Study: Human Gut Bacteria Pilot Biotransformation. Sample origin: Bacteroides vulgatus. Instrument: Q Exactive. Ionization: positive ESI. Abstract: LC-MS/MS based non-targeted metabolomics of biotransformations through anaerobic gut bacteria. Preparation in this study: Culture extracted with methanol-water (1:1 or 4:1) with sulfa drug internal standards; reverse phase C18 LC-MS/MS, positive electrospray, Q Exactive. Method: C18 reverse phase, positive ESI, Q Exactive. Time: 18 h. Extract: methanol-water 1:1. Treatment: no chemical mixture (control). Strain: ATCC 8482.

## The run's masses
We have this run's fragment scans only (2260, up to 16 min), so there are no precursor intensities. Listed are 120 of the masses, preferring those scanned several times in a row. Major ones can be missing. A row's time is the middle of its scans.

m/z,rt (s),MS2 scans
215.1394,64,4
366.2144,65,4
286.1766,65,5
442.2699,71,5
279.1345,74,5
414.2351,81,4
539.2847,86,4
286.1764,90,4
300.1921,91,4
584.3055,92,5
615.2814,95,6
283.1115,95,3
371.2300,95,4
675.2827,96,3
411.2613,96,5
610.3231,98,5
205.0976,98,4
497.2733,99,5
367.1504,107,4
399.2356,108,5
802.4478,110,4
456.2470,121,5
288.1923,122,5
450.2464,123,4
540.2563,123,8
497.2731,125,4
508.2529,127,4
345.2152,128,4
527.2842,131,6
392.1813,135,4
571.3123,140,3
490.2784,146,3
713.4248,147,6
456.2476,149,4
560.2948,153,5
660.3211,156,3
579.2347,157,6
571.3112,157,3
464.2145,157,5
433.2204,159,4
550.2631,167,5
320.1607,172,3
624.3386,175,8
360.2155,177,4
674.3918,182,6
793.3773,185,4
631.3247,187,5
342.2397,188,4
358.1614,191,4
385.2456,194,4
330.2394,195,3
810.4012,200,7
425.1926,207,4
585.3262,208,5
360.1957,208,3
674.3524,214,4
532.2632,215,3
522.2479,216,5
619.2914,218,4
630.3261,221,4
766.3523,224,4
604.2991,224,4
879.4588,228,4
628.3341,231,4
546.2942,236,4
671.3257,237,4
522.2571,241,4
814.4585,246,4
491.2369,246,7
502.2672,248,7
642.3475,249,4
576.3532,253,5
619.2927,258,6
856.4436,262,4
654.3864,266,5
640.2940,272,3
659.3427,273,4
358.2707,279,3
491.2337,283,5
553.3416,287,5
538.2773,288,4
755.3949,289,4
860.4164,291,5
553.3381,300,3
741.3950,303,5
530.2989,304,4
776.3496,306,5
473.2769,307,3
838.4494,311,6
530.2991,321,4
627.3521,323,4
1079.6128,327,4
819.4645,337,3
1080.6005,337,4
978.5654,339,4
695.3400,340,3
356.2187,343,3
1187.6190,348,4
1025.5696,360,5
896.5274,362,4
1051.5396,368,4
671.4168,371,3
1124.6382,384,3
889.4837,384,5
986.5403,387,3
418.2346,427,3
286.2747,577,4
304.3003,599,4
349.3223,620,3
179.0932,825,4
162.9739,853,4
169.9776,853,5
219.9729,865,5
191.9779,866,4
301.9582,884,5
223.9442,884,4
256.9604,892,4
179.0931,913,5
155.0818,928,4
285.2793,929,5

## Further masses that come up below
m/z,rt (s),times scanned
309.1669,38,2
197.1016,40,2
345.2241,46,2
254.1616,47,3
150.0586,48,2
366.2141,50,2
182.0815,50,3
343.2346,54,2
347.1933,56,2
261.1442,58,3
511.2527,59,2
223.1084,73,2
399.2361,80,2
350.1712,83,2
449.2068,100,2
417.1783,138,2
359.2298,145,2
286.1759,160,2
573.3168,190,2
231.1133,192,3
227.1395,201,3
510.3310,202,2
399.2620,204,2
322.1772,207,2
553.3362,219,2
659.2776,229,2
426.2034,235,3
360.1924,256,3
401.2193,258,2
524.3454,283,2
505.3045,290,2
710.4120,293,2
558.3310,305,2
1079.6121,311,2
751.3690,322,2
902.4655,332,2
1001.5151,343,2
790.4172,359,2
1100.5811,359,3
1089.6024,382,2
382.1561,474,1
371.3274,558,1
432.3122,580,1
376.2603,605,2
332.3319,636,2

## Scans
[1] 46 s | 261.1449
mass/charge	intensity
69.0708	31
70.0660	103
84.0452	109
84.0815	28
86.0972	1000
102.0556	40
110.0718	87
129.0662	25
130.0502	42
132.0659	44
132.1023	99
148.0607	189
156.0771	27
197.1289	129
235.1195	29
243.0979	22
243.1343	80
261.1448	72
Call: [M+H]+ of C11H20N2O5. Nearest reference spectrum Leu-Glu, C(N)(CC(C)C)C(=O)NC(CCC(=O)O)C(=O)O; the fit is partial, so an isomer is as likely. The isomer Isoleucylglutamate (CCC(C)C(N)C(=O)NC(CCC(=O)O)C(=O)O) fits about as well. Belongs to Organic acids and derivatives / Carboxylic acids and derivatives.
Fragment ions: 69.0708: C5H9+ | 70.0660: C4H8N+ | 84.0452: C4H6NO+ | 84.0815: C5H10N+ | 86.0972: C5H12N+ | 102.0556: C4H8NO2+ | 130.0502: C5H8NO3+ | 148.0607: C5H10NO4+ | 243.1343: C11H19N2O4+ loss of H2O | 261.1448: precursor

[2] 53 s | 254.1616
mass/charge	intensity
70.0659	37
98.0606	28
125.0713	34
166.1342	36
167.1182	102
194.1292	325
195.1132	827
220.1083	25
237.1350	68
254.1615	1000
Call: Tentatively Verpacamide A, NC(N)=NCCCC1NC(=O)C2CCCN2C1=O or a related isomer (C11H19N5O2, [M+H]+). (p = 0.60). Class: Carboxylic acids and derivatives.
Fragment ions: 70.0659: C4H8N+ | 125.0713: C6H9N2O+ | 166.1342: C9H16N3+ loss of C2H4N2O2 | 167.1182: C9H15N2O+ loss of C2H5N3O | 194.1292: C10H16N3O+ loss of CH4N2O | 195.1132: C10H15N2O2+ loss of CH5N3 | 237.1350: C11H17N4O2+ loss of NH3 | 254.1615: precursor

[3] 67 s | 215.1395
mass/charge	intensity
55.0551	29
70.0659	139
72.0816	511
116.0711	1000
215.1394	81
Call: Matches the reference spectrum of Valylproline. Formula C10H18N2O3, ion [M+H]+, structure CC(C)C(N)C(=O)N1CCCC1C(=O)O. Compound class: Organic acids and derivatives / Carboxylic acids and derivatives.
Fragment ions: 55.0551: C4H7+ | 70.0659: C4H8N+ pyrrolinium (proline/pyrrolidine immonium) | 72.0816: C4H10N+ valine immonium | 116.0711: C5H10NO2+ from *N1CCCC1C(=O)O | 215.1394: precursor

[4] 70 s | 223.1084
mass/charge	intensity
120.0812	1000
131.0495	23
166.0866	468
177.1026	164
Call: [M+H]+, C11H14N2O3, N(C(=O)CN)C(Cc1ccccc1)C(=O)O, Glycyl-L-phenylalanine [level 2]. Belongs to Carboxylic acids and derivatives.
Fragment ions: 120.0812: C8H10N+ phenylalanine immonium | 131.0495: C9H7O+ loss of C2H8N2O2 | 166.0866: C9H12NO2+ from *NC(Cc1ccccc1)C(=O)O | 177.1026: C10H13N2O+ loss of CH2O2

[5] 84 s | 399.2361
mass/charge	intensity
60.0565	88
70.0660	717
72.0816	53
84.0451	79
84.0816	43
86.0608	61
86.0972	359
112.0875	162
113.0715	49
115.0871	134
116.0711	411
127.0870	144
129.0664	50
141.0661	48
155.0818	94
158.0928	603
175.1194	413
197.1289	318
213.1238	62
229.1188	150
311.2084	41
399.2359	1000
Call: [M+H]+, C17H30N6O5, CCC(C)C(NC(=O)C1CCC(=O)N1)C(=O)NC(CCCN=C(N)N)C(=O)O, Pyroglutamylisoleucylarginine [level 2] Regioisomers cannot be ruled out by MS2. (Organic Polymers > Polypeptides).
Fragment ions: 70.0660: C4H8N+ | 72.0816: C4H10N+ | 84.0451: C4H6NO+ | 84.0816: C5H10N+ | 86.0972: C5H12N+ | 112.0875: C5H10N3+ | 113.0715: C5H9N2O+ | 115.0871: C5H11N2O+ | 116.0711: C5H10NO2+ | 129.0664: C5H9N2O2+ | 141.0661: C6H9N2O2+ | 158.0928: C6H12N3O2+ | 175.1194: C6H15N4O2+ | 197.1289: C10H17N2O2+ | 311.2084: C15H27N4O3+ loss of C2H4N2O2 | 399.2359: precursor

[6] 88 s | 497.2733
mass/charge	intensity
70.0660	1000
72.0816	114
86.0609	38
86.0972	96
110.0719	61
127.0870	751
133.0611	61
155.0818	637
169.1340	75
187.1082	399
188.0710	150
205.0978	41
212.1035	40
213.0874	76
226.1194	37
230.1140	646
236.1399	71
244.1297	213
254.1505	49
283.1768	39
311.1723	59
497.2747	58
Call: Tentatively CC(NC(=O)C1CCCN1C(=O)CNC(=O)C(NC(=O)C1CCCN1C(=O)CN)C(C)C)C(=O)O or a related isomer (C22H36N6O7, [M+H]+). (p = 0.67). Class: Polypeptides.
Fragment ions: 70.0660: C4H8N+ | 72.0816: C4H10N+ | 86.0972: C5H12N+ | 110.0719: C5H8N3+ | 127.0870: C6H11N2O+ | 133.0611: C4H9N2O3+ | 155.0818: C7H11N2O2+ | 169.1340: C9H17N2O+ | 187.1082: C8H15N2O3+ | 188.0710: C11H10NO2+ | 205.0978: C11H13N2O2+ | 213.0874: C9H13N2O4+ | 230.1140: C9H16N3O4+ | 236.1399: C12H18N3O2+ | 244.1297: C10H18N3O4+ | 254.1505: C12H20N3O3+ | 311.1723: C14H23N4O4+ | 497.2747: precursor

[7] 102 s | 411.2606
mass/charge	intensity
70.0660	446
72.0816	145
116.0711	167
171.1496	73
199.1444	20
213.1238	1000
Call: Likely CC(C)C(N)C(=O)NC(C(=O)N1CCCC1C(=O)N1CCCC1C(=O)O)C(C)C or a close isomer (C20H34N4O5, [M+H]+). (p = 0.76). Class: Polypeptides.
Fragment ions: 70.0660: C4H8N+ | 72.0816: C4H10N+ | 116.0711: C5H10NO2+ | 171.1496: C9H19N2O+ | 213.1238: C10H17N2O3+

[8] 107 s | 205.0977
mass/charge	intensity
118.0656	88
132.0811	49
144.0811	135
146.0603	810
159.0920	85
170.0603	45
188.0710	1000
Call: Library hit: Tryptophan; C11H12N2O2; [M+H]+; NC(Cc1c[nH]c2ccccc12)C(=O)O. Alternative with the same formula: O=C(O)CNCc1c[nH]c2ccccc12. Belongs to Organoheterocyclic compounds / Indoles and derivatives.
Fragment ions: 118.0656: C8H8N+ loss of C3H5NO2 | 132.0811: C9H10N+ loss of C2H3NO2 | 144.0811: C10H10N+ loss of CH3NO2 | 146.0603: C9H8NO+ loss of C2H5NO | 159.0920: C10H11N2+ loss of CH2O2 | 170.0603: C11H8NO+ loss of H2O + NH3 | 188.0710: C11H10NO2+ loss of NH3

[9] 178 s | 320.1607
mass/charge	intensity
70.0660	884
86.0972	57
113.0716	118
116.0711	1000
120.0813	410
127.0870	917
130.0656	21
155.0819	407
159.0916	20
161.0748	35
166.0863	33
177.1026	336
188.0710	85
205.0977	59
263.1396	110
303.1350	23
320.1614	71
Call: Tentatively Gly-Phe-Pro, NCC(=O)NC(Cc1ccccc1)C(=O)N1CCCC1C(=O)O or a related isomer (C16H21N3O4, [M+H]+). (p = 0.52). Class: Carboxylic acids and derivatives.
Ranked candidates for C16H21N3O4 [M+H]+: Gly-Phe-Pro, NCC(=O)NC(Cc1ccccc1)C(=O)N1CCCC1C(=O)O, p=34% | Gly-Pro-Phe, NCC(=O)N1CCCC1C(=O)NC(Cc1ccccc1)C(=O)O, p=15% | none of these, p=51%
Fragment ions: 70.0660: C4H8N+ | 86.0972: C5H12N+ | 113.0716: C5H9N2O+ | 116.0711: C5H10NO2+ | 120.0813: C8H10N+ | 127.0870: C6H11N2O+ | 155.0819: C7H11N2O2+ | 177.1026: C10H13N2O+ | 188.0710: C11H10NO2+ | 205.0977: C11H13N2O2+ | 263.1396: C14H19N2O3+ loss of C2H3NO | 320.1614: precursor

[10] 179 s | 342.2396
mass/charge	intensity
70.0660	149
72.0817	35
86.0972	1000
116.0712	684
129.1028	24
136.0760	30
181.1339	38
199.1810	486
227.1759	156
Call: Tentatively Ile-Ile-Pro, CCC(C)C(N)C(=O)NC(C(=O)N1CCCC1C(=O)O)C(C)CC or a related isomer (C17H31N3O4, [M+H]+). (p = 0.53). Class: Carboxylic acids and derivatives.
Ranked candidates for C17H31N3O4 [M+H]+: Ile-Ile-Pro, CCC(C)C(N)C(=O)NC(C(=O)N1CCCC1C(=O)O)C(C)CC, p=25% | Ile-Leu-Pro, CCC(C)C(N)C(=O)NC(CC(C)C)C(=O)N1CCCC1C(=O)O, p=8% | Leu-Ile-Pro, CCC(C)C(NC(=O)C(N)CC(C)C)C(=O)N1CCCC1C(=O)O, p=5% | Leu-Leu-Pro, CC(C)CC(N)C(=O)NC(CC(C)C)C(=O)N1CCCC1C(=O)O, p=5% | none of these, p=57%
Fragment ions: 70.0660: C4H8N+ | 86.0972: C5H12N+ | 116.0712: C5H10NO2+ | 199.1810: C11H23N2O+ | 227.1759: C12H23N2O2+

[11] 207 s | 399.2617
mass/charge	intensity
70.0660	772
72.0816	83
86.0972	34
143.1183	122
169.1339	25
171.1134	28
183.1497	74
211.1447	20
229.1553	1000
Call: Tentatively CCC(C)C(NC(=O)C1CCCN1C(=O)C(NC(=O)C(C)N)C(C)C)C(=O)O or a related isomer (C19H34N4O5, [M+H]+). (p = 0.52).
Ranked candidates for C19H34N4O5 [M+H]+: CCC(C)C(NC(=O)C1CCCN1C(=O)C(NC(=O)C(C)N)C(C)C)C(=O)O, p=36% | CC(C)CC(NC(=O)C1CCCN1C(=O)C(NC(=O)C(C)N)C(C)C)C(=O)O (in silico), p=3% | none of these, p=61%
Fragment ions: 70.0660: C4H8N+ | 72.0816: C4H10N+ | 143.1183: C7H15N2O+ | 183.1497: C10H19N2O+ | 229.1553: C11H21N2O3+

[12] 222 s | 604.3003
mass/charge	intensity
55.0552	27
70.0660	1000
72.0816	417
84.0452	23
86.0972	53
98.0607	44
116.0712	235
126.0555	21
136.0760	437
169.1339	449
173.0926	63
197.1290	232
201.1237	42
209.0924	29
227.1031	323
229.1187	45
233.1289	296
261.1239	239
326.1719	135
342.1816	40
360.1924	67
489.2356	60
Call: Likely beta-casochemotide-1, CC(C)C(NC(=O)C1CCCN1C(=O)C(N)Cc1ccc(O)cc1)C(=O)NC(CCC(=O)O)C(=O)N1CCCC1C(=O)O or a close isomer (C29H41N5O9, [M+H]+). (p = 0.77). Class: Polypeptides.
Fragment ions: 70.0660: C4H8N+ | 72.0816: C4H10N+ | 86.0972: C5H12N+ | 98.0607: C5H8NO+ | 116.0712: C5H10NO2+ | 136.0760: C8H10NO+ | 169.1339: C9H17N2O+ | 173.0926: C7H13N2O3+ | 197.1290: C10H17N2O2+ | 201.1237: C9H17N2O3+ | 227.1031: C10H15N2O4+ | 229.1187: C10H17N2O4+ | 233.1289: C13H17N2O2+ | 261.1239: C14H17N2O3+ | 326.1719: C15H24N3O5+ | 342.1816: C19H24N3O3+ | 360.1924: C19H26N3O4+ | 489.2356: C24H33N4O7+

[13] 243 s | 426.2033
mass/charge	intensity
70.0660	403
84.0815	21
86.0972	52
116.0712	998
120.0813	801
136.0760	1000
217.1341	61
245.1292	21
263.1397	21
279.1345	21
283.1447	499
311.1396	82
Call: Likely Phe-Tyr-Pro, NC(Cc1ccccc1)C(=O)NC(Cc1ccc(O)cc1)C(=O)N1CCCC1C(=O)O or a close isomer (C23H27N3O5, [M+H]+). (p = 0.76). Class: Carboxylic acids and derivatives.
Fragment ions: 70.0660: C4H8N+ | 86.0972: C5H12N+ | 116.0712: C5H10NO2+ | 120.0813: C8H10N+ | 136.0760: C8H10NO+ | 217.1341: C13H17N2O+ | 283.1447: C17H19N2O2+ | 311.1396: C18H19N2O3+

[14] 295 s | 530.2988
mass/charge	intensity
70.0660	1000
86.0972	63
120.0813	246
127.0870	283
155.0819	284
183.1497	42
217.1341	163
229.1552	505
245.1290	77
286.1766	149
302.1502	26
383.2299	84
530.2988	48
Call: Tentatively CCC(C)C(NC(=O)C1CCCN1C(=O)CNC(=O)C1CCCN1C(=O)C(N)Cc1ccccc1)C(=O)O or a related isomer (C27H39N5O6, [M+H]+). (p = 0.53). Class: Polypeptides.
Ranked candidates for C27H39N5O6 [M+H]+: CCC(C)C(NC(=O)C1CCCN1C(=O)CNC(=O)C1CCCN1C(=O)C(N)Cc1ccccc1)C(=O)O, p=40% | CC(C)CC(NC(=O)C1CCCN1C(=O)CNC(=O)C1CCCN1C(=O)C(N)Cc1ccccc1)C(=O)O (in silico), p=4% | none of these, p=56%
Fragment ions: 70.0660: C4H8N+ | 86.0972: C5H12N+ | 120.0813: C8H10N+ | 127.0870: C6H11N2O+ | 155.0819: C7H11N2O2+ | 183.1497: C10H19N2O+ | 217.1341: C13H17N2O+ | 229.1552: C11H21N2O3+ | 245.1290: C14H17N2O2+ | 286.1766: C13H24N3O4+ | 383.2299: C18H31N4O5+ | 530.2988: precursor

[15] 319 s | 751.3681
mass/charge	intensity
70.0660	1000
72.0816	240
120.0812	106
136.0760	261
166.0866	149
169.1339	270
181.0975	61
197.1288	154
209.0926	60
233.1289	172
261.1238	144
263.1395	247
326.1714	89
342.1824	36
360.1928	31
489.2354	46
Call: Tentatively CC(C)C(NC(=O)C1CCCN1C(=O)C(N)Cc1ccc(O)cc1)C(=O)NC(CCC(=O)O)C(=O)N1CCCC1C(=O)NC(Cc1ccccc1)C(=O)O or a related isomer (C38H50N6O10, [M+H]+). (p = 0.63). Class: Carboxylic acids and derivatives.
Fragment ions: 70.0660: C4H8N+ | 72.0816: C4H10N+ | 120.0812: C8H10N+ | 136.0760: C8H10NO+ | 166.0866: C9H12NO2+ | 169.1339: C9H17N2O+ | 181.0975: C9H13N2O2+ | 197.1288: C10H17N2O2+ | 209.0926: C10H13N2O3+ | 233.1289: C13H17N2O2+ | 261.1238: C14H17N2O3+ | 263.1395: C14H19N2O3+ | 326.1714: C15H24N3O5+ | 489.2354: C24H33N4O7+

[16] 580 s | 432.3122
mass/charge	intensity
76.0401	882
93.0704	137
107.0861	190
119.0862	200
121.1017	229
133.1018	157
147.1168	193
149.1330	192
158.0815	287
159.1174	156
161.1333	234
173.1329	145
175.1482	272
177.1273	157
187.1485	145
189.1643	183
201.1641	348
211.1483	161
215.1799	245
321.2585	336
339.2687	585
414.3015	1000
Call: Putatively Glycoursodeoxycholic acid (C26H43NO5, [M+H-H2O]+): CC(CCC(=O)NCC(=O)O)C1CCC2C3C(O)CC4CC(O)CCC4(C)C3CCC12C. Belongs to Lipids and lipid-like molecules > Steroids and steroid derivatives.
Fragment ions: 76.0401: C2H6NO2+ | 93.0704: C7H9+ | 107.0861: C8H11+ | 119.0862: C9H11+ | 121.1017: C9H13+ | 133.1018: C10H13+ | 147.1168: C11H15+ | 149.1330: C11H17+ | 158.0815: C7H12NO3+ from *C(C)CCC(=O)NCC(=O)O | 159.1174: C12H15+ | 161.1333: C12H17+ | 173.1329: C13H17+ | 175.1482: C13H19+ | 177.1273: C12H17O+ | 187.1485: C14H19+ | 189.1643: C14H21+ | 201.1641: C15H21+ | 211.1483: C16H19+ | 215.1799: C16H23+ | 321.2585: C24H33+ | 339.2687: C24H35O+ loss of C2H7NO3 | 414.3015: C26H40NO3+ loss of H2O

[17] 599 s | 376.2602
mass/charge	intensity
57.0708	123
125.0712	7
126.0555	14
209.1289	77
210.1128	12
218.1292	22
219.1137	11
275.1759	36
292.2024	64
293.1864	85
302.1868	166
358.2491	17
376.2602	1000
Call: Likely CC(C)(C)C(=O)Nc1cc(NC(=O)C(C)(C)C)cc(NC(=O)C(C)(C)C)c1 (C21H33N3O3, [M+H]+). (p = 0.75). Class: Benzene and substituted derivatives.
Ranked candidates for C21H33N3O3 [M+H]+: CC(C)(C)C(=O)Nc1cc(NC(=O)C(C)(C)C)cc(NC(=O)C(C)(C)C)c1, p=75% | none of these, p=25%
Fragment ions: 57.0708: C4H9+ from *C(C)(C)C | 125.0712: C6H9N2O+ | 126.0555: C6H8NO2+ | 209.1289: C11H17N2O2+ | 210.1128: C11H16NO3+ | 218.1292: C12H16N3O+ | 219.1137: C12H15N2O2+ | 275.1759: C16H23N2O2+ from *c1cc(NC(=O)C(C)(C)C)cc(NC(=O)C(C)(C)C)c1 | 292.2024: C16H26N3O2+ from *Nc1cc(NC(=O)C(C)(C)C)cc(NC(=O)C(C)(C)C)c1 | 293.1864: C16H25N2O3+ loss of C5H9N | 302.1868: C17H24N3O2+ loss of C4H10O | 358.2491: C21H32N3O2+ loss of H2O | 376.2602: precursor

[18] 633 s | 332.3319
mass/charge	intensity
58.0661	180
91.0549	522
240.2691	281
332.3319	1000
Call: Benzyl-dimethyl-tetradecylammonium, CCCCCCCCCCCCCC[N+](C)(C)Cc1ccccc1 or a close isomer (C23H42N, [M]+). (p = 0.97). Class: Benzene and substituted derivatives.
Fragment ions: 58.0661: C3H8N+ | 91.0549: C7H7+ | 240.2691: C16H34N+ loss of C7H8 | 332.3319: precursor

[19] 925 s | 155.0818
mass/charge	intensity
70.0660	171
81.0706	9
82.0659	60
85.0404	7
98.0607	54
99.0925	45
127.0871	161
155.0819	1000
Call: Likely Cyclo-prolylglycine, O=C1NCC(=O)N2CCCC12 or a close isomer (C7H10N2O2, [M+H]+). (p = 0.75). Class: Carboxylic acids and derivatives.
Ranked candidates for C7H10N2O2 [M+H]+: Cyclo-prolylglycine, O=C1NCC(=O)N2CCCC12, p=46% | none of these, p=54%
Fragment ions: 70.0660: C4H8N+ loss of C3H3NO2 | 81.0706: C6H9+ loss of CH2N2O2 | 82.0659: C5H8N+ loss of C2H3NO2 | 85.0404: C3H5N2O+ loss of C4H6O | 98.0607: C5H8NO+ loss of C2H3NO | 99.0925: C5H11N2+ loss of C2O2 | 127.0871: C6H11N2O+ loss of CO | 155.0819: precursor

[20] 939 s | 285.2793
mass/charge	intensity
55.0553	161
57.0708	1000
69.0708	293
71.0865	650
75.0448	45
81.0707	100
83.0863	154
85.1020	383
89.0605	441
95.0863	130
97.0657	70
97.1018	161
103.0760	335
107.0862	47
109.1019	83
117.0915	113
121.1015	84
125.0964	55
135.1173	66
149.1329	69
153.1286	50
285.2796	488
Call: Likely stearic acid, CCCCCCCCCCCCCCCCCC(=O)O or a close isomer (C18H36O2, [M+H]+). (p = 0.83). Class: Fatty Acyls.
Ranked candidates for C18H36O2 [M+H]+: stearic acid, CCCCCCCCCCCCCCCCCC(=O)O, p=40% | ethyl hexadecanoate, CCCCCCCCCCCCCCCC(=O)OCC, p=6% | none of these, p=54%
Fragment ions: 55.0553: C4H7+ | 57.0708: C4H9+ | 69.0708: C5H9+ | 71.0865: C5H11+ | 75.0448: C3H7O2+ | 81.0707: C6H9+ | 83.0863: C6H11+ | 85.1020: C6H13+ | 95.0863: C7H11+ | 97.0657: C6H9O+ | 97.1018: C7H13+ | 103.0760: C5H11O2+ | 107.0862: C8H11+ | 109.1019: C8H13+ | 117.0915: C6H13O2+ | 121.1015: C9H13+ | 125.0964: C8H13O+ | 135.1173: C10H15+ | 149.1329: C11H17+ | 153.1286: C10H17O+ | 285.2796: precursor

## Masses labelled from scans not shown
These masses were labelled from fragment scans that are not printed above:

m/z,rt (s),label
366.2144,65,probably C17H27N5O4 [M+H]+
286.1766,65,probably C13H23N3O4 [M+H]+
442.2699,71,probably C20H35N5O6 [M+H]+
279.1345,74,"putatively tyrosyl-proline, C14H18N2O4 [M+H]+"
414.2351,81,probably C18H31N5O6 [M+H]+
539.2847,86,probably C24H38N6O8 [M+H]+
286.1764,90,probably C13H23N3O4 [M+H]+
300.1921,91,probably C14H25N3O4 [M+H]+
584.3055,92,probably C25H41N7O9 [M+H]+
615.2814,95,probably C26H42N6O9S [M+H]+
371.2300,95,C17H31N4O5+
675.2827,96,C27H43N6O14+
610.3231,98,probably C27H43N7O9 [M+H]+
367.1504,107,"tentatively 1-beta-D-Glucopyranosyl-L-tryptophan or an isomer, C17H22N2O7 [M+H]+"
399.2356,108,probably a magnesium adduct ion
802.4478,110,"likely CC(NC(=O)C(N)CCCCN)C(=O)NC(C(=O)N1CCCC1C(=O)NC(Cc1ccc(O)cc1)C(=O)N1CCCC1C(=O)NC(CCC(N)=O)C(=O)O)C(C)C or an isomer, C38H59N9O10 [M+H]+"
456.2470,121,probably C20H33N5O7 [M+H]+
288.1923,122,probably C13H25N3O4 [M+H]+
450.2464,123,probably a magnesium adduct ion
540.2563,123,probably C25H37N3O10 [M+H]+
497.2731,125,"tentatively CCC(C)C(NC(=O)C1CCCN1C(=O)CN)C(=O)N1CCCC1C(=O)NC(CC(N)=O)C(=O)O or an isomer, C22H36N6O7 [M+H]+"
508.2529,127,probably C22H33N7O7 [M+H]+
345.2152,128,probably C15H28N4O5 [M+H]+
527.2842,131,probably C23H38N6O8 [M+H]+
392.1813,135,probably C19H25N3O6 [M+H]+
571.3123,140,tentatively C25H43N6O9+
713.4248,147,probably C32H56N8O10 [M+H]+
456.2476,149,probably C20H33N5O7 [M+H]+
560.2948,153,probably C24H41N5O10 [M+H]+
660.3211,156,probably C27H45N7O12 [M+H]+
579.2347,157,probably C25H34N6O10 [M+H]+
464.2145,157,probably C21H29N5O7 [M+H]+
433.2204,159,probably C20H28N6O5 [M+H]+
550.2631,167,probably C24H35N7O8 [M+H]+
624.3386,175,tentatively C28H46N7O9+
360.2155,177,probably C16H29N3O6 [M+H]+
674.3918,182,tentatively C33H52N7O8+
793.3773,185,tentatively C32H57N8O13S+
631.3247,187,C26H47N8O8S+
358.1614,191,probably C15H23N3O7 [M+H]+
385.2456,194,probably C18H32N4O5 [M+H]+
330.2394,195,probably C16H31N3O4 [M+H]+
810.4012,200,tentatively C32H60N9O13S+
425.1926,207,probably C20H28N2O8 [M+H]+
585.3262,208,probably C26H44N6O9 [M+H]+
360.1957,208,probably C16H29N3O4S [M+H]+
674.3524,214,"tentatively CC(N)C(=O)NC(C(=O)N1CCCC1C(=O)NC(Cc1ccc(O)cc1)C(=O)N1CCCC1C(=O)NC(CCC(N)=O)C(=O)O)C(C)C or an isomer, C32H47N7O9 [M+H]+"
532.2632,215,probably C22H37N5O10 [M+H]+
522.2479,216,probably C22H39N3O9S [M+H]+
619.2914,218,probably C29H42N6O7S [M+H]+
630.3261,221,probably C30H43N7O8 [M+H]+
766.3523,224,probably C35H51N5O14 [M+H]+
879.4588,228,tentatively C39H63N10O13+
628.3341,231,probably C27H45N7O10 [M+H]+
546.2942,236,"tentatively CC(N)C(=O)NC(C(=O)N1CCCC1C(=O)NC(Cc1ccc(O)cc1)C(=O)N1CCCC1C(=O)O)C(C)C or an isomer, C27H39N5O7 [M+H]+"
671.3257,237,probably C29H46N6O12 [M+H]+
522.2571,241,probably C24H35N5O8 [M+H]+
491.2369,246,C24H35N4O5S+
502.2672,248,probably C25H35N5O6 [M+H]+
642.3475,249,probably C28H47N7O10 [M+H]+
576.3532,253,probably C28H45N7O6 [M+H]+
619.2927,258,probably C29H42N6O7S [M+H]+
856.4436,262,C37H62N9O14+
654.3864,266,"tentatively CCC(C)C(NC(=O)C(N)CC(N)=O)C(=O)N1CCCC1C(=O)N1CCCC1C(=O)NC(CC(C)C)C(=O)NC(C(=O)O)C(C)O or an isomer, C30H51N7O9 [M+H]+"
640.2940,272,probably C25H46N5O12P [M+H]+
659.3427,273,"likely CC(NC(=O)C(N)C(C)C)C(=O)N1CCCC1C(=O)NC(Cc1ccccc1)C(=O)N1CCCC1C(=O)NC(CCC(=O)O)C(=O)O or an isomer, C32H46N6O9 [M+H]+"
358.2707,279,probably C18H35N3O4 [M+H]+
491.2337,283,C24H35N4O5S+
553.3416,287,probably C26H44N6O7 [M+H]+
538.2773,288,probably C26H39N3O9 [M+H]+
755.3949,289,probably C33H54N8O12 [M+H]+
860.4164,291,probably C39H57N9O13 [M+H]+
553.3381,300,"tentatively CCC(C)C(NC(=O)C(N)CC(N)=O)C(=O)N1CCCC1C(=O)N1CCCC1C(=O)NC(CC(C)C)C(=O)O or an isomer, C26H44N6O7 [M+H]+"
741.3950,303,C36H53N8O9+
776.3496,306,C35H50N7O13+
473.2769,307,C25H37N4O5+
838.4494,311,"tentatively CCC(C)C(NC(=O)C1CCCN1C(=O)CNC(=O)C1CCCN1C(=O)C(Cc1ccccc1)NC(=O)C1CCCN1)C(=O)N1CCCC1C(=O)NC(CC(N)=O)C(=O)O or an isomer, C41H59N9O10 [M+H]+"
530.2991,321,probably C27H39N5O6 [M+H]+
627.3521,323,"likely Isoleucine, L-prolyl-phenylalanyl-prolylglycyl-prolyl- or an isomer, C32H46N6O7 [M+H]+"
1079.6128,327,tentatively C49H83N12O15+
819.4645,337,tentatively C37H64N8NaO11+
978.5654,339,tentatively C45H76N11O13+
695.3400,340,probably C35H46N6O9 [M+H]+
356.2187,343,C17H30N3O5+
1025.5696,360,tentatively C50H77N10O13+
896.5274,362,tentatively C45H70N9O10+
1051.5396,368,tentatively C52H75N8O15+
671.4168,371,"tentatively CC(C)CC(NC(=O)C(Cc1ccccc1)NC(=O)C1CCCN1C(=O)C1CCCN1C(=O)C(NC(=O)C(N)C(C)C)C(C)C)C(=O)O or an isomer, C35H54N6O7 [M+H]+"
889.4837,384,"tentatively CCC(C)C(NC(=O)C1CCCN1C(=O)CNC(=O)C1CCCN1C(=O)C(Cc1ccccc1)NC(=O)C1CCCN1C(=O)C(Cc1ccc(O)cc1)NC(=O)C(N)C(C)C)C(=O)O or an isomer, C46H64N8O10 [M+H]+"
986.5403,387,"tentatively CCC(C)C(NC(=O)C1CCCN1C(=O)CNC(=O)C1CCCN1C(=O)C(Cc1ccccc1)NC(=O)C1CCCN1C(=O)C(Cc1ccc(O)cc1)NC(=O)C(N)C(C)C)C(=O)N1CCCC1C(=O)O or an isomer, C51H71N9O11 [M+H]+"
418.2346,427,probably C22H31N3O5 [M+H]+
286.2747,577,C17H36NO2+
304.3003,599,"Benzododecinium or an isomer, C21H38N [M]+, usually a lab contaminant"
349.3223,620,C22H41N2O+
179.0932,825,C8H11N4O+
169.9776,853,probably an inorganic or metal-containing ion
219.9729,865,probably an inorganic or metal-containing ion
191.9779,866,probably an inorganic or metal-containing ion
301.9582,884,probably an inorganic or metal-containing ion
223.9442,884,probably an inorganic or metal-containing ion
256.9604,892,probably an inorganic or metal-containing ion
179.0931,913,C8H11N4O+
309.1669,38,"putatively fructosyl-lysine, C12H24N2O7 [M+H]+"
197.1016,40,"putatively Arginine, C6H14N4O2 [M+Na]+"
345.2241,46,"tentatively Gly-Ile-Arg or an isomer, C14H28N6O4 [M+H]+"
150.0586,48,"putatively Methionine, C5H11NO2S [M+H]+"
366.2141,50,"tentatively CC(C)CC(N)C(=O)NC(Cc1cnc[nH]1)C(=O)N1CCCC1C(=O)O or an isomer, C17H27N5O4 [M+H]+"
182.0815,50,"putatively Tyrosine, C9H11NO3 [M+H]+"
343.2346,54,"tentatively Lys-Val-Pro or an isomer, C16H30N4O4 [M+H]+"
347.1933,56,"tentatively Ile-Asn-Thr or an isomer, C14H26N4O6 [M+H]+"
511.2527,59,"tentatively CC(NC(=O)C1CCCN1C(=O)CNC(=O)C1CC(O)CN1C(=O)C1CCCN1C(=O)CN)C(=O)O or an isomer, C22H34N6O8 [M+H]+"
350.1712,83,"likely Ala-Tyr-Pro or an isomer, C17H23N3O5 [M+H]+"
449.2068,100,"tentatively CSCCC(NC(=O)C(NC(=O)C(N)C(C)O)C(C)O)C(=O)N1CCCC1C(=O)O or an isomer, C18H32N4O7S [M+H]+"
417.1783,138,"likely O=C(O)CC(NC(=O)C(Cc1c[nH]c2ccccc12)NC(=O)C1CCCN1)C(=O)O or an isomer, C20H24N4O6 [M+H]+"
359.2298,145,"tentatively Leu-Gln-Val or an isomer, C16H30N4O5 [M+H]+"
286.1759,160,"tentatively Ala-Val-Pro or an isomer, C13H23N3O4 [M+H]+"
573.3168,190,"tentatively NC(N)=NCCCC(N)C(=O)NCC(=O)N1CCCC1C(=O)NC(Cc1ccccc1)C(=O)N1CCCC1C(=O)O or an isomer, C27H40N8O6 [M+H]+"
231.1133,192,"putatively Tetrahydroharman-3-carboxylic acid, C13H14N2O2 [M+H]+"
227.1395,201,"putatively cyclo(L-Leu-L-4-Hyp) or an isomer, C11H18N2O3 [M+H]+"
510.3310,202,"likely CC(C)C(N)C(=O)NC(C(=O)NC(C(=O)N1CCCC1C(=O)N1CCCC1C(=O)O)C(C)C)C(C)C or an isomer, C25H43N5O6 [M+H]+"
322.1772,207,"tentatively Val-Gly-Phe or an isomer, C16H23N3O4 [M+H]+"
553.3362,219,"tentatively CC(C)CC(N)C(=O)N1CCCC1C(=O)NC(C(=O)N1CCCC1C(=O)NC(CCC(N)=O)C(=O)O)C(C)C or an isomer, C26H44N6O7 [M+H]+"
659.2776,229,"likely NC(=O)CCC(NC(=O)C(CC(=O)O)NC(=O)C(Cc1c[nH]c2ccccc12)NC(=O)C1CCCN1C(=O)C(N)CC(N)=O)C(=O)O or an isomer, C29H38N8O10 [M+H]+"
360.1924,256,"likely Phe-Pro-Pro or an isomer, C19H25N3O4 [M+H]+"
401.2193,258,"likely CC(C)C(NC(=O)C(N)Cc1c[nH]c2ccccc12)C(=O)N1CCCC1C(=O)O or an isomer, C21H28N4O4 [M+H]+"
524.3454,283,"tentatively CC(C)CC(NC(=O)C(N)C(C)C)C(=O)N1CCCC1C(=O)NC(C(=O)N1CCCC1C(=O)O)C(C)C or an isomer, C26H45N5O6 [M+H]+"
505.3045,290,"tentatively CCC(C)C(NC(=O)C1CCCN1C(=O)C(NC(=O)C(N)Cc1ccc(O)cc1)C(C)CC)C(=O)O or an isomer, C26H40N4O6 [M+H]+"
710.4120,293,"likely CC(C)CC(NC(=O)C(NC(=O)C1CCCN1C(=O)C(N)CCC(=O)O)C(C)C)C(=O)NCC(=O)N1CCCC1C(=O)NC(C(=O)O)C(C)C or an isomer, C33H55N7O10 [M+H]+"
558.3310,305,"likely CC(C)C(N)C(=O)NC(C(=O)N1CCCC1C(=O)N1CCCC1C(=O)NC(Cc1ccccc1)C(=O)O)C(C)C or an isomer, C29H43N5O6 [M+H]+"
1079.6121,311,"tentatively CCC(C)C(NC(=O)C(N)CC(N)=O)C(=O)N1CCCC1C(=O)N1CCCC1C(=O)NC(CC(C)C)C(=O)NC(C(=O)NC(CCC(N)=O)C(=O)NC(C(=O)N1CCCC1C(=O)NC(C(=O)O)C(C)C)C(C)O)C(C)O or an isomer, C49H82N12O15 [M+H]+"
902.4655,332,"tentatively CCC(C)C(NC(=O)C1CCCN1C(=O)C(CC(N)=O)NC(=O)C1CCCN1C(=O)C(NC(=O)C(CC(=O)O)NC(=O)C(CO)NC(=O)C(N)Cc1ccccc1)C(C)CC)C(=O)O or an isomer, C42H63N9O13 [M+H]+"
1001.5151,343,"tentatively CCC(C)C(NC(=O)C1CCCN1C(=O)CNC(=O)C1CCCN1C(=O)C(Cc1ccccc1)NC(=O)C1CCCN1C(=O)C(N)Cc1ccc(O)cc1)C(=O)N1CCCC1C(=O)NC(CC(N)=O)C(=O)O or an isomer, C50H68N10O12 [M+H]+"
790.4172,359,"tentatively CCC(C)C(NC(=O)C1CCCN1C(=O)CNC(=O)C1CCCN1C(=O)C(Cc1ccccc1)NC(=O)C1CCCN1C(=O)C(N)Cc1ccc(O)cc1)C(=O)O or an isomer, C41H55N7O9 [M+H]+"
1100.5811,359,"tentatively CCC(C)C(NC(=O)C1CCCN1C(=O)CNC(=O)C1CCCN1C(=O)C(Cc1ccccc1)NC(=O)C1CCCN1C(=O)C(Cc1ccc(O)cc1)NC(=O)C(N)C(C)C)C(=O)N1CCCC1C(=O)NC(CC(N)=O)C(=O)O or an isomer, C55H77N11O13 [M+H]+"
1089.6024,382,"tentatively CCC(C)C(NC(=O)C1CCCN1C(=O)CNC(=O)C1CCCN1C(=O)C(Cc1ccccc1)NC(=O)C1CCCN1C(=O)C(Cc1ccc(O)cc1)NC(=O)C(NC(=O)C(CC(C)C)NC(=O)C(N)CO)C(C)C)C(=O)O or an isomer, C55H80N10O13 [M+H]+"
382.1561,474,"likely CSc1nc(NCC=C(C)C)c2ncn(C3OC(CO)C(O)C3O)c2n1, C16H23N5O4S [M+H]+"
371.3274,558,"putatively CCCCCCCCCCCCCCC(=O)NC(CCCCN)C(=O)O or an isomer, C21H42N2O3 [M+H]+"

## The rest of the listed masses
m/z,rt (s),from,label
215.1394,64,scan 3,"putatively Valylproline, C10H18N2O3 [M+H]+"
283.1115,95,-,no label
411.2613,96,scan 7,"likely CC(C)C(N)C(=O)NC(C(=O)N1CCCC1C(=O)N1CCCC1C(=O)O)C(C)C or an isomer, C20H34N4O5 [M+H]+"
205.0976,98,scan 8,"putatively Tryptophan or an isomer, C11H12N2O2 [M+H]+"
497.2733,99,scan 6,"tentatively CC(NC(=O)C1CCCN1C(=O)CNC(=O)C(NC(=O)C1CCCN1C(=O)CN)C(C)C)C(=O)O or an isomer, C22H36N6O7 [M+H]+"
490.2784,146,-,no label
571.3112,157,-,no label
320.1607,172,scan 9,"tentatively Gly-Phe-Pro or an isomer, C16H21N3O4 [M+H]+"
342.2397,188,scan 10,"tentatively Ile-Ile-Pro or an isomer, C17H31N3O4 [M+H]+"
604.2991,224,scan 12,"likely beta-casochemotide-1 or an isomer, C29H41N5O9 [M+H]+"
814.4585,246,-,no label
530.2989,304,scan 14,"tentatively CCC(C)C(NC(=O)C1CCCN1C(=O)CNC(=O)C1CCCN1C(=O)C(N)Cc1ccccc1)C(=O)O or an isomer, C27H39N5O6 [M+H]+"
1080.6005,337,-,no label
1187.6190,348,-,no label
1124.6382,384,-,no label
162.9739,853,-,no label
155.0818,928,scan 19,"likely Cyclo-prolylglycine or an isomer, C7H10N2O2 [M+H]+"
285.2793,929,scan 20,"likely stearic acid or an isomer, C18H36O2 [M+H]+"
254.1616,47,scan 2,"tentatively Verpacamide A or an isomer, C11H19N5O2 [M+H]+"
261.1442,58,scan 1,"tentatively Leu-Glu or an isomer, C11H20N2O5 [M+H]+"
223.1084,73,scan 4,"putatively Glycyl-L-phenylalanine, C11H14N2O3 [M+H]+"
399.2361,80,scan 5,"putatively Pyroglutamylisoleucylarginine or an isomer, C17H30N6O5 [M+H]+"
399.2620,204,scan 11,"tentatively CCC(C)C(NC(=O)C1CCCN1C(=O)C(NC(=O)C(C)N)C(C)C)C(=O)O or an isomer, C19H34N4O5 [M+H]+"
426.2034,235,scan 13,"likely Phe-Tyr-Pro or an isomer, C23H27N3O5 [M+H]+"
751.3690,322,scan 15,"tentatively CC(C)C(NC(=O)C1CCCN1C(=O)C(N)Cc1ccc(O)cc1)C(=O)NC(CCC(=O)O)C(=O)N1CCCC1C(=O)NC(Cc1ccccc1)C(=O)O or an isomer, C38H50N6O10 [M+H]+"
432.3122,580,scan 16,"putatively Glycoursodeoxycholic acid, C26H43NO5 [M+H-H2O]+"
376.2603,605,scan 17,"likely CC(C)(C)C(=O)Nc1cc(NC(=O)C(C)(C)C)cc(NC(=O)C(C)(C)C)c1, C21H33N3O3 [M+H]+, usually a lab contaminant"
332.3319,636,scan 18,"Benzyl-dimethyl-tetradecylammonium or an isomer, C23H42N [M]+, usually a lab contaminant"

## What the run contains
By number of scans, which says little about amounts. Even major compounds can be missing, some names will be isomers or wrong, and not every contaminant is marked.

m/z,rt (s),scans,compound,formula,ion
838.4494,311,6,tentatively CCC(C)C(NC(=O)C1CCCN1C(=O)CNC(=O)C1CCCN1C(=O)C(Cc1ccccc1)NC(=O)C1CCCN1)C(=O)N1CCCC1C(=O)NC(CC(N)=O)C(=O)O or an isomer,C41H59N9O10,[M+H]+
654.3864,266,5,tentatively CCC(C)C(NC(=O)C(N)CC(N)=O)C(=O)N1CCCC1C(=O)N1CCCC1C(=O)NC(CC(C)C)C(=O)NC(C(=O)O)C(C)O or an isomer,C30H51N7O9,[M+H]+
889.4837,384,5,tentatively CCC(C)C(NC(=O)C1CCCN1C(=O)CNC(=O)C1CCCN1C(=O)C(Cc1ccccc1)NC(=O)C1CCCN1C(=O)C(Cc1ccc(O)cc1)NC(=O)C(N)C(C)C)C(=O)O or an isomer,C46H64N8O10,[M+H]+
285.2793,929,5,likely stearic acid or an isomer,C18H36O2,[M+H]+
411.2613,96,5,likely CC(C)C(N)C(=O)NC(C(=O)N1CCCC1C(=O)N1CCCC1C(=O)O)C(C)C or an isomer,C20H34N4O5,[M+H]+
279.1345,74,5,putatively tyrosyl-proline,C14H18N2O4,[M+H]+
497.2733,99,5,tentatively CC(NC(=O)C1CCCN1C(=O)CNC(=O)C(NC(=O)C1CCCN1C(=O)CN)C(C)C)C(=O)O or an isomer,C22H36N6O7,[M+H]+
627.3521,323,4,"likely Isoleucine, L-prolyl-phenylalanyl-prolylglycyl-prolyl- or an isomer",C32H46N6O7,[M+H]+
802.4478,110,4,likely CC(NC(=O)C(N)CCCCN)C(=O)NC(C(=O)N1CCCC1C(=O)NC(Cc1ccc(O)cc1)C(=O)N1CCCC1C(=O)NC(CCC(N)=O)C(=O)O)C(C)C or an isomer,C38H59N9O10,[M+H]+
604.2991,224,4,likely beta-casochemotide-1 or an isomer,C29H41N5O9,[M+H]+
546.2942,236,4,tentatively CC(N)C(=O)NC(C(=O)N1CCCC1C(=O)NC(Cc1ccc(O)cc1)C(=O)N1CCCC1C(=O)O)C(C)C or an isomer,C27H39N5O7,[M+H]+
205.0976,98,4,putatively Tryptophan or an isomer,C11H12N2O2,[M+H]+
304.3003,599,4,"Benzododecinium or an isomer, usually a lab contaminant",C21H38N,[M]+
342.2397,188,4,tentatively Ile-Ile-Pro or an isomer,C17H31N3O4,[M+H]+
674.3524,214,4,tentatively CC(N)C(=O)NC(C(=O)N1CCCC1C(=O)NC(Cc1ccc(O)cc1)C(=O)N1CCCC1C(=O)NC(CCC(N)=O)C(=O)O)C(C)C or an isomer,C32H47N7O9,[M+H]+
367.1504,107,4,tentatively 1-beta-D-Glucopyranosyl-L-tryptophan or an isomer,C17H22N2O7,[M+H]+
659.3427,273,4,likely CC(NC(=O)C(N)C(C)C)C(=O)N1CCCC1C(=O)NC(Cc1ccccc1)C(=O)N1CCCC1C(=O)NC(CCC(=O)O)C(=O)O or an isomer,C32H46N6O9,[M+H]+
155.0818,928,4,likely Cyclo-prolylglycine or an isomer,C7H10N2O2,[M+H]+
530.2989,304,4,tentatively CCC(C)C(NC(=O)C1CCCN1C(=O)CNC(=O)C1CCCN1C(=O)C(N)Cc1ccccc1)C(=O)O or an isomer,C27H39N5O6,[M+H]+
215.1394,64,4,putatively Valylproline,C10H18N2O3,[M+H]+
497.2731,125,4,tentatively CCC(C)C(NC(=O)C1CCCN1C(=O)CN)C(=O)N1CCCC1C(=O)NC(CC(N)=O)C(=O)O or an isomer,C22H36N6O7,[M+H]+
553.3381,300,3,tentatively CCC(C)C(NC(=O)C(N)CC(N)=O)C(=O)N1CCCC1C(=O)N1CCCC1C(=O)NC(CC(C)C)C(=O)O or an isomer,C26H44N6O7,[M+H]+
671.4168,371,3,tentatively CC(C)CC(NC(=O)C(Cc1ccccc1)NC(=O)C1CCCN1C(=O)C1CCCN1C(=O)C(NC(=O)C(N)C(C)C)C(C)C)C(=O)O or an isomer,C35H54N6O7,[M+H]+
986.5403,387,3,tentatively CCC(C)C(NC(=O)C1CCCN1C(=O)CNC(=O)C1CCCN1C(=O)C(Cc1ccccc1)NC(=O)C1CCCN1C(=O)C(Cc1ccc(O)cc1)NC(=O)C(N)C(C)C)C(=O)N1CCCC1C(=O)O or an isomer,C51H71N9O11,[M+H]+
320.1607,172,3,tentatively Gly-Phe-Pro or an isomer,C16H21N3O4,[M+H]+
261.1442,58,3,tentatively Leu-Glu or an isomer,C11H20N2O5,[M+H]+
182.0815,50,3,putatively Tyrosine,C9H11NO3,[M+H]+
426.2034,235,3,likely Phe-Tyr-Pro or an isomer,C23H27N3O5,[M+H]+
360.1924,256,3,likely Phe-Pro-Pro or an isomer,C19H25N3O4,[M+H]+
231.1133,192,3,putatively Tetrahydroharman-3-carboxylic acid,C13H14N2O2,[M+H]+
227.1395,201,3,putatively cyclo(L-Leu-L-4-Hyp) or an isomer,C11H18N2O3,[M+H]+
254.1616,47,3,tentatively Verpacamide A or an isomer,C11H19N5O2,[M+H]+
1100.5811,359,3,tentatively CCC(C)C(NC(=O)C1CCCN1C(=O)CNC(=O)C1CCCN1C(=O)C(Cc1ccccc1)NC(=O)C1CCCN1C(=O)C(Cc1ccc(O)cc1)NC(=O)C(N)C(C)C)C(=O)N1CCCC1C(=O)NC(CC(N)=O)C(=O)O or an isomer,C55H77N11O13,[M+H]+
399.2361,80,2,putatively Pyroglutamylisoleucylarginine or an isomer,C17H30N6O5,[M+H]+
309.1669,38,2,putatively fructosyl-lysine,C12H24N2O7,[M+H]+
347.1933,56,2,tentatively Ile-Asn-Thr or an isomer,C14H26N4O6,[M+H]+
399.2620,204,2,tentatively CCC(C)C(NC(=O)C1CCCN1C(=O)C(NC(=O)C(C)N)C(C)C)C(=O)O or an isomer,C19H34N4O5,[M+H]+
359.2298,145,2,tentatively Leu-Gln-Val or an isomer,C16H30N4O5,[M+H]+
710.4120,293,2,likely CC(C)CC(NC(=O)C(NC(=O)C1CCCN1C(=O)C(N)CCC(=O)O)C(C)C)C(=O)NCC(=O)N1CCCC1C(=O)NC(C(=O)O)C(C)C or an isomer,C33H55N7O10,[M+H]+
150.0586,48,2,putatively Methionine,C5H11NO2S,[M+H]+
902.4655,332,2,tentatively CCC(C)C(NC(=O)C1CCCN1C(=O)C(CC(N)=O)NC(=O)C1CCCN1C(=O)C(NC(=O)C(CC(=O)O)NC(=O)C(CO)NC(=O)C(N)Cc1ccccc1)C(C)CC)C(=O)O or an isomer,C42H63N9O13,[M+H]+
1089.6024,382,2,tentatively CCC(C)C(NC(=O)C1CCCN1C(=O)CNC(=O)C1CCCN1C(=O)C(Cc1ccccc1)NC(=O)C1CCCN1C(=O)C(Cc1ccc(O)cc1)NC(=O)C(NC(=O)C(CC(C)C)NC(=O)C(N)CO)C(C)C)C(=O)O or an isomer,C55H80N10O13,[M+H]+
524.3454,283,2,tentatively CC(C)CC(NC(=O)C(N)C(C)C)C(=O)N1CCCC1C(=O)NC(C(=O)N1CCCC1C(=O)O)C(C)C or an isomer,C26H45N5O6,[M+H]+
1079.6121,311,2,tentatively CCC(C)C(NC(=O)C(N)CC(N)=O)C(=O)N1CCCC1C(=O)N1CCCC1C(=O)NC(CC(C)C)C(=O)NC(C(=O)NC(CCC(N)=O)C(=O)NC(C(=O)N1CCCC1C(=O)NC(C(=O)O)C(C)C)C(C)O)C(C)O or an isomer,C49H82N12O15,[M+H]+
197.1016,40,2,putatively Arginine,C6H14N4O2,[M+Na]+
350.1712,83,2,likely Ala-Tyr-Pro or an isomer,C17H23N3O5,[M+H]+
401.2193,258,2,likely CC(C)C(NC(=O)C(N)Cc1c[nH]c2ccccc12)C(=O)N1CCCC1C(=O)O or an isomer,C21H28N4O4,[M+H]+
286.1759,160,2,tentatively Ala-Val-Pro or an isomer,C13H23N3O4,[M+H]+
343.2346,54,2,tentatively Lys-Val-Pro or an isomer,C16H30N4O4,[M+H]+
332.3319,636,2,"Benzyl-dimethyl-tetradecylammonium or an isomer, usually a lab contaminant",C23H42N,[M]+
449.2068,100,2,tentatively CSCCC(NC(=O)C(NC(=O)C(N)C(C)O)C(C)O)C(=O)N1CCCC1C(=O)O or an isomer,C18H32N4O7S,[M+H]+
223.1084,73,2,putatively Glycyl-L-phenylalanine,C11H14N2O3,[M+H]+
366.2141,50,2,tentatively CC(C)CC(N)C(=O)NC(Cc1cnc[nH]1)C(=O)N1CCCC1C(=O)O or an isomer,C17H27N5O4,[M+H]+
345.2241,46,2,tentatively Gly-Ile-Arg or an isomer,C14H28N6O4,[M+H]+
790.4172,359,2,tentatively CCC(C)C(NC(=O)C1CCCN1C(=O)CNC(=O)C1CCCN1C(=O)C(Cc1ccccc1)NC(=O)C1CCCN1C(=O)C(N)Cc1ccc(O)cc1)C(=O)O or an isomer,C41H55N7O9,[M+H]+
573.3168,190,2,tentatively NC(N)=NCCCC(N)C(=O)NCC(=O)N1CCCC1C(=O)NC(Cc1ccccc1)C(=O)N1CCCC1C(=O)O or an isomer,C27H40N8O6,[M+H]+
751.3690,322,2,tentatively CC(C)C(NC(=O)C1CCCN1C(=O)C(N)Cc1ccc(O)cc1)C(=O)NC(CCC(=O)O)C(=O)N1CCCC1C(=O)NC(Cc1ccccc1)C(=O)O or an isomer,C38H50N6O10,[M+H]+
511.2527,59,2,tentatively CC(NC(=O)C1CCCN1C(=O)CNC(=O)C1CC(O)CN1C(=O)C1CCCN1C(=O)CN)C(=O)O or an isomer,C22H34N6O8,[M+H]+
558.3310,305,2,likely CC(C)C(N)C(=O)NC(C(=O)N1CCCC1C(=O)N1CCCC1C(=O)NC(Cc1ccccc1)C(=O)O)C(C)C or an isomer,C29H43N5O6,[M+H]+
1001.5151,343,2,tentatively CCC(C)C(NC(=O)C1CCCN1C(=O)CNC(=O)C1CCCN1C(=O)C(Cc1ccccc1)NC(=O)C1CCCN1C(=O)C(N)Cc1ccc(O)cc1)C(=O)N1CCCC1C(=O)NC(CC(N)=O)C(=O)O or an isomer,C50H68N10O12,[M+H]+
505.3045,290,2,tentatively CCC(C)C(NC(=O)C1CCCN1C(=O)C(NC(=O)C(N)Cc1ccc(O)cc1)C(C)CC)C(=O)O or an isomer,C26H40N4O6,[M+H]+
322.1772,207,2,tentatively Val-Gly-Phe or an isomer,C16H23N3O4,[M+H]+
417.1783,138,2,likely O=C(O)CC(NC(=O)C(Cc1c[nH]c2ccccc12)NC(=O)C1CCCN1)C(=O)O or an isomer,C20H24N4O6,[M+H]+
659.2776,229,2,likely NC(=O)CCC(NC(=O)C(CC(=O)O)NC(=O)C(Cc1c[nH]c2ccccc12)NC(=O)C1CCCN1C(=O)C(N)CC(N)=O)C(=O)O or an isomer,C29H38N8O10,[M+H]+
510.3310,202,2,likely CC(C)C(N)C(=O)NC(C(=O)NC(C(=O)N1CCCC1C(=O)N1CCCC1C(=O)O)C(C)C)C(C)C or an isomer,C25H43N5O6,[M+H]+
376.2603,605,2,"likely CC(C)(C)C(=O)Nc1cc(NC(=O)C(C)(C)C)cc(NC(=O)C(C)(C)C)c1, usually a lab contaminant",C21H33N3O3,[M+H]+
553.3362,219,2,tentatively CC(C)CC(N)C(=O)N1CCCC1C(=O)NC(C(=O)N1CCCC1C(=O)NC(CCC(N)=O)C(=O)O)C(C)C or an isomer,C26H44N6O7,[M+H]+
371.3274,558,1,putatively CCCCCCCCCCCCCCC(=O)NC(CCCCN)C(=O)O or an isomer,C21H42N2O3,[M+H]+
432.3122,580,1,putatively Glycoursodeoxycholic acid,C26H43NO5,[M+H-H2O]+
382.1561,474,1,likely CSc1nc(NCC=C(C)C)c2ncn(C3OC(CO)C(O)C3O)c2n1,C16H23N5O4S,[M+H]+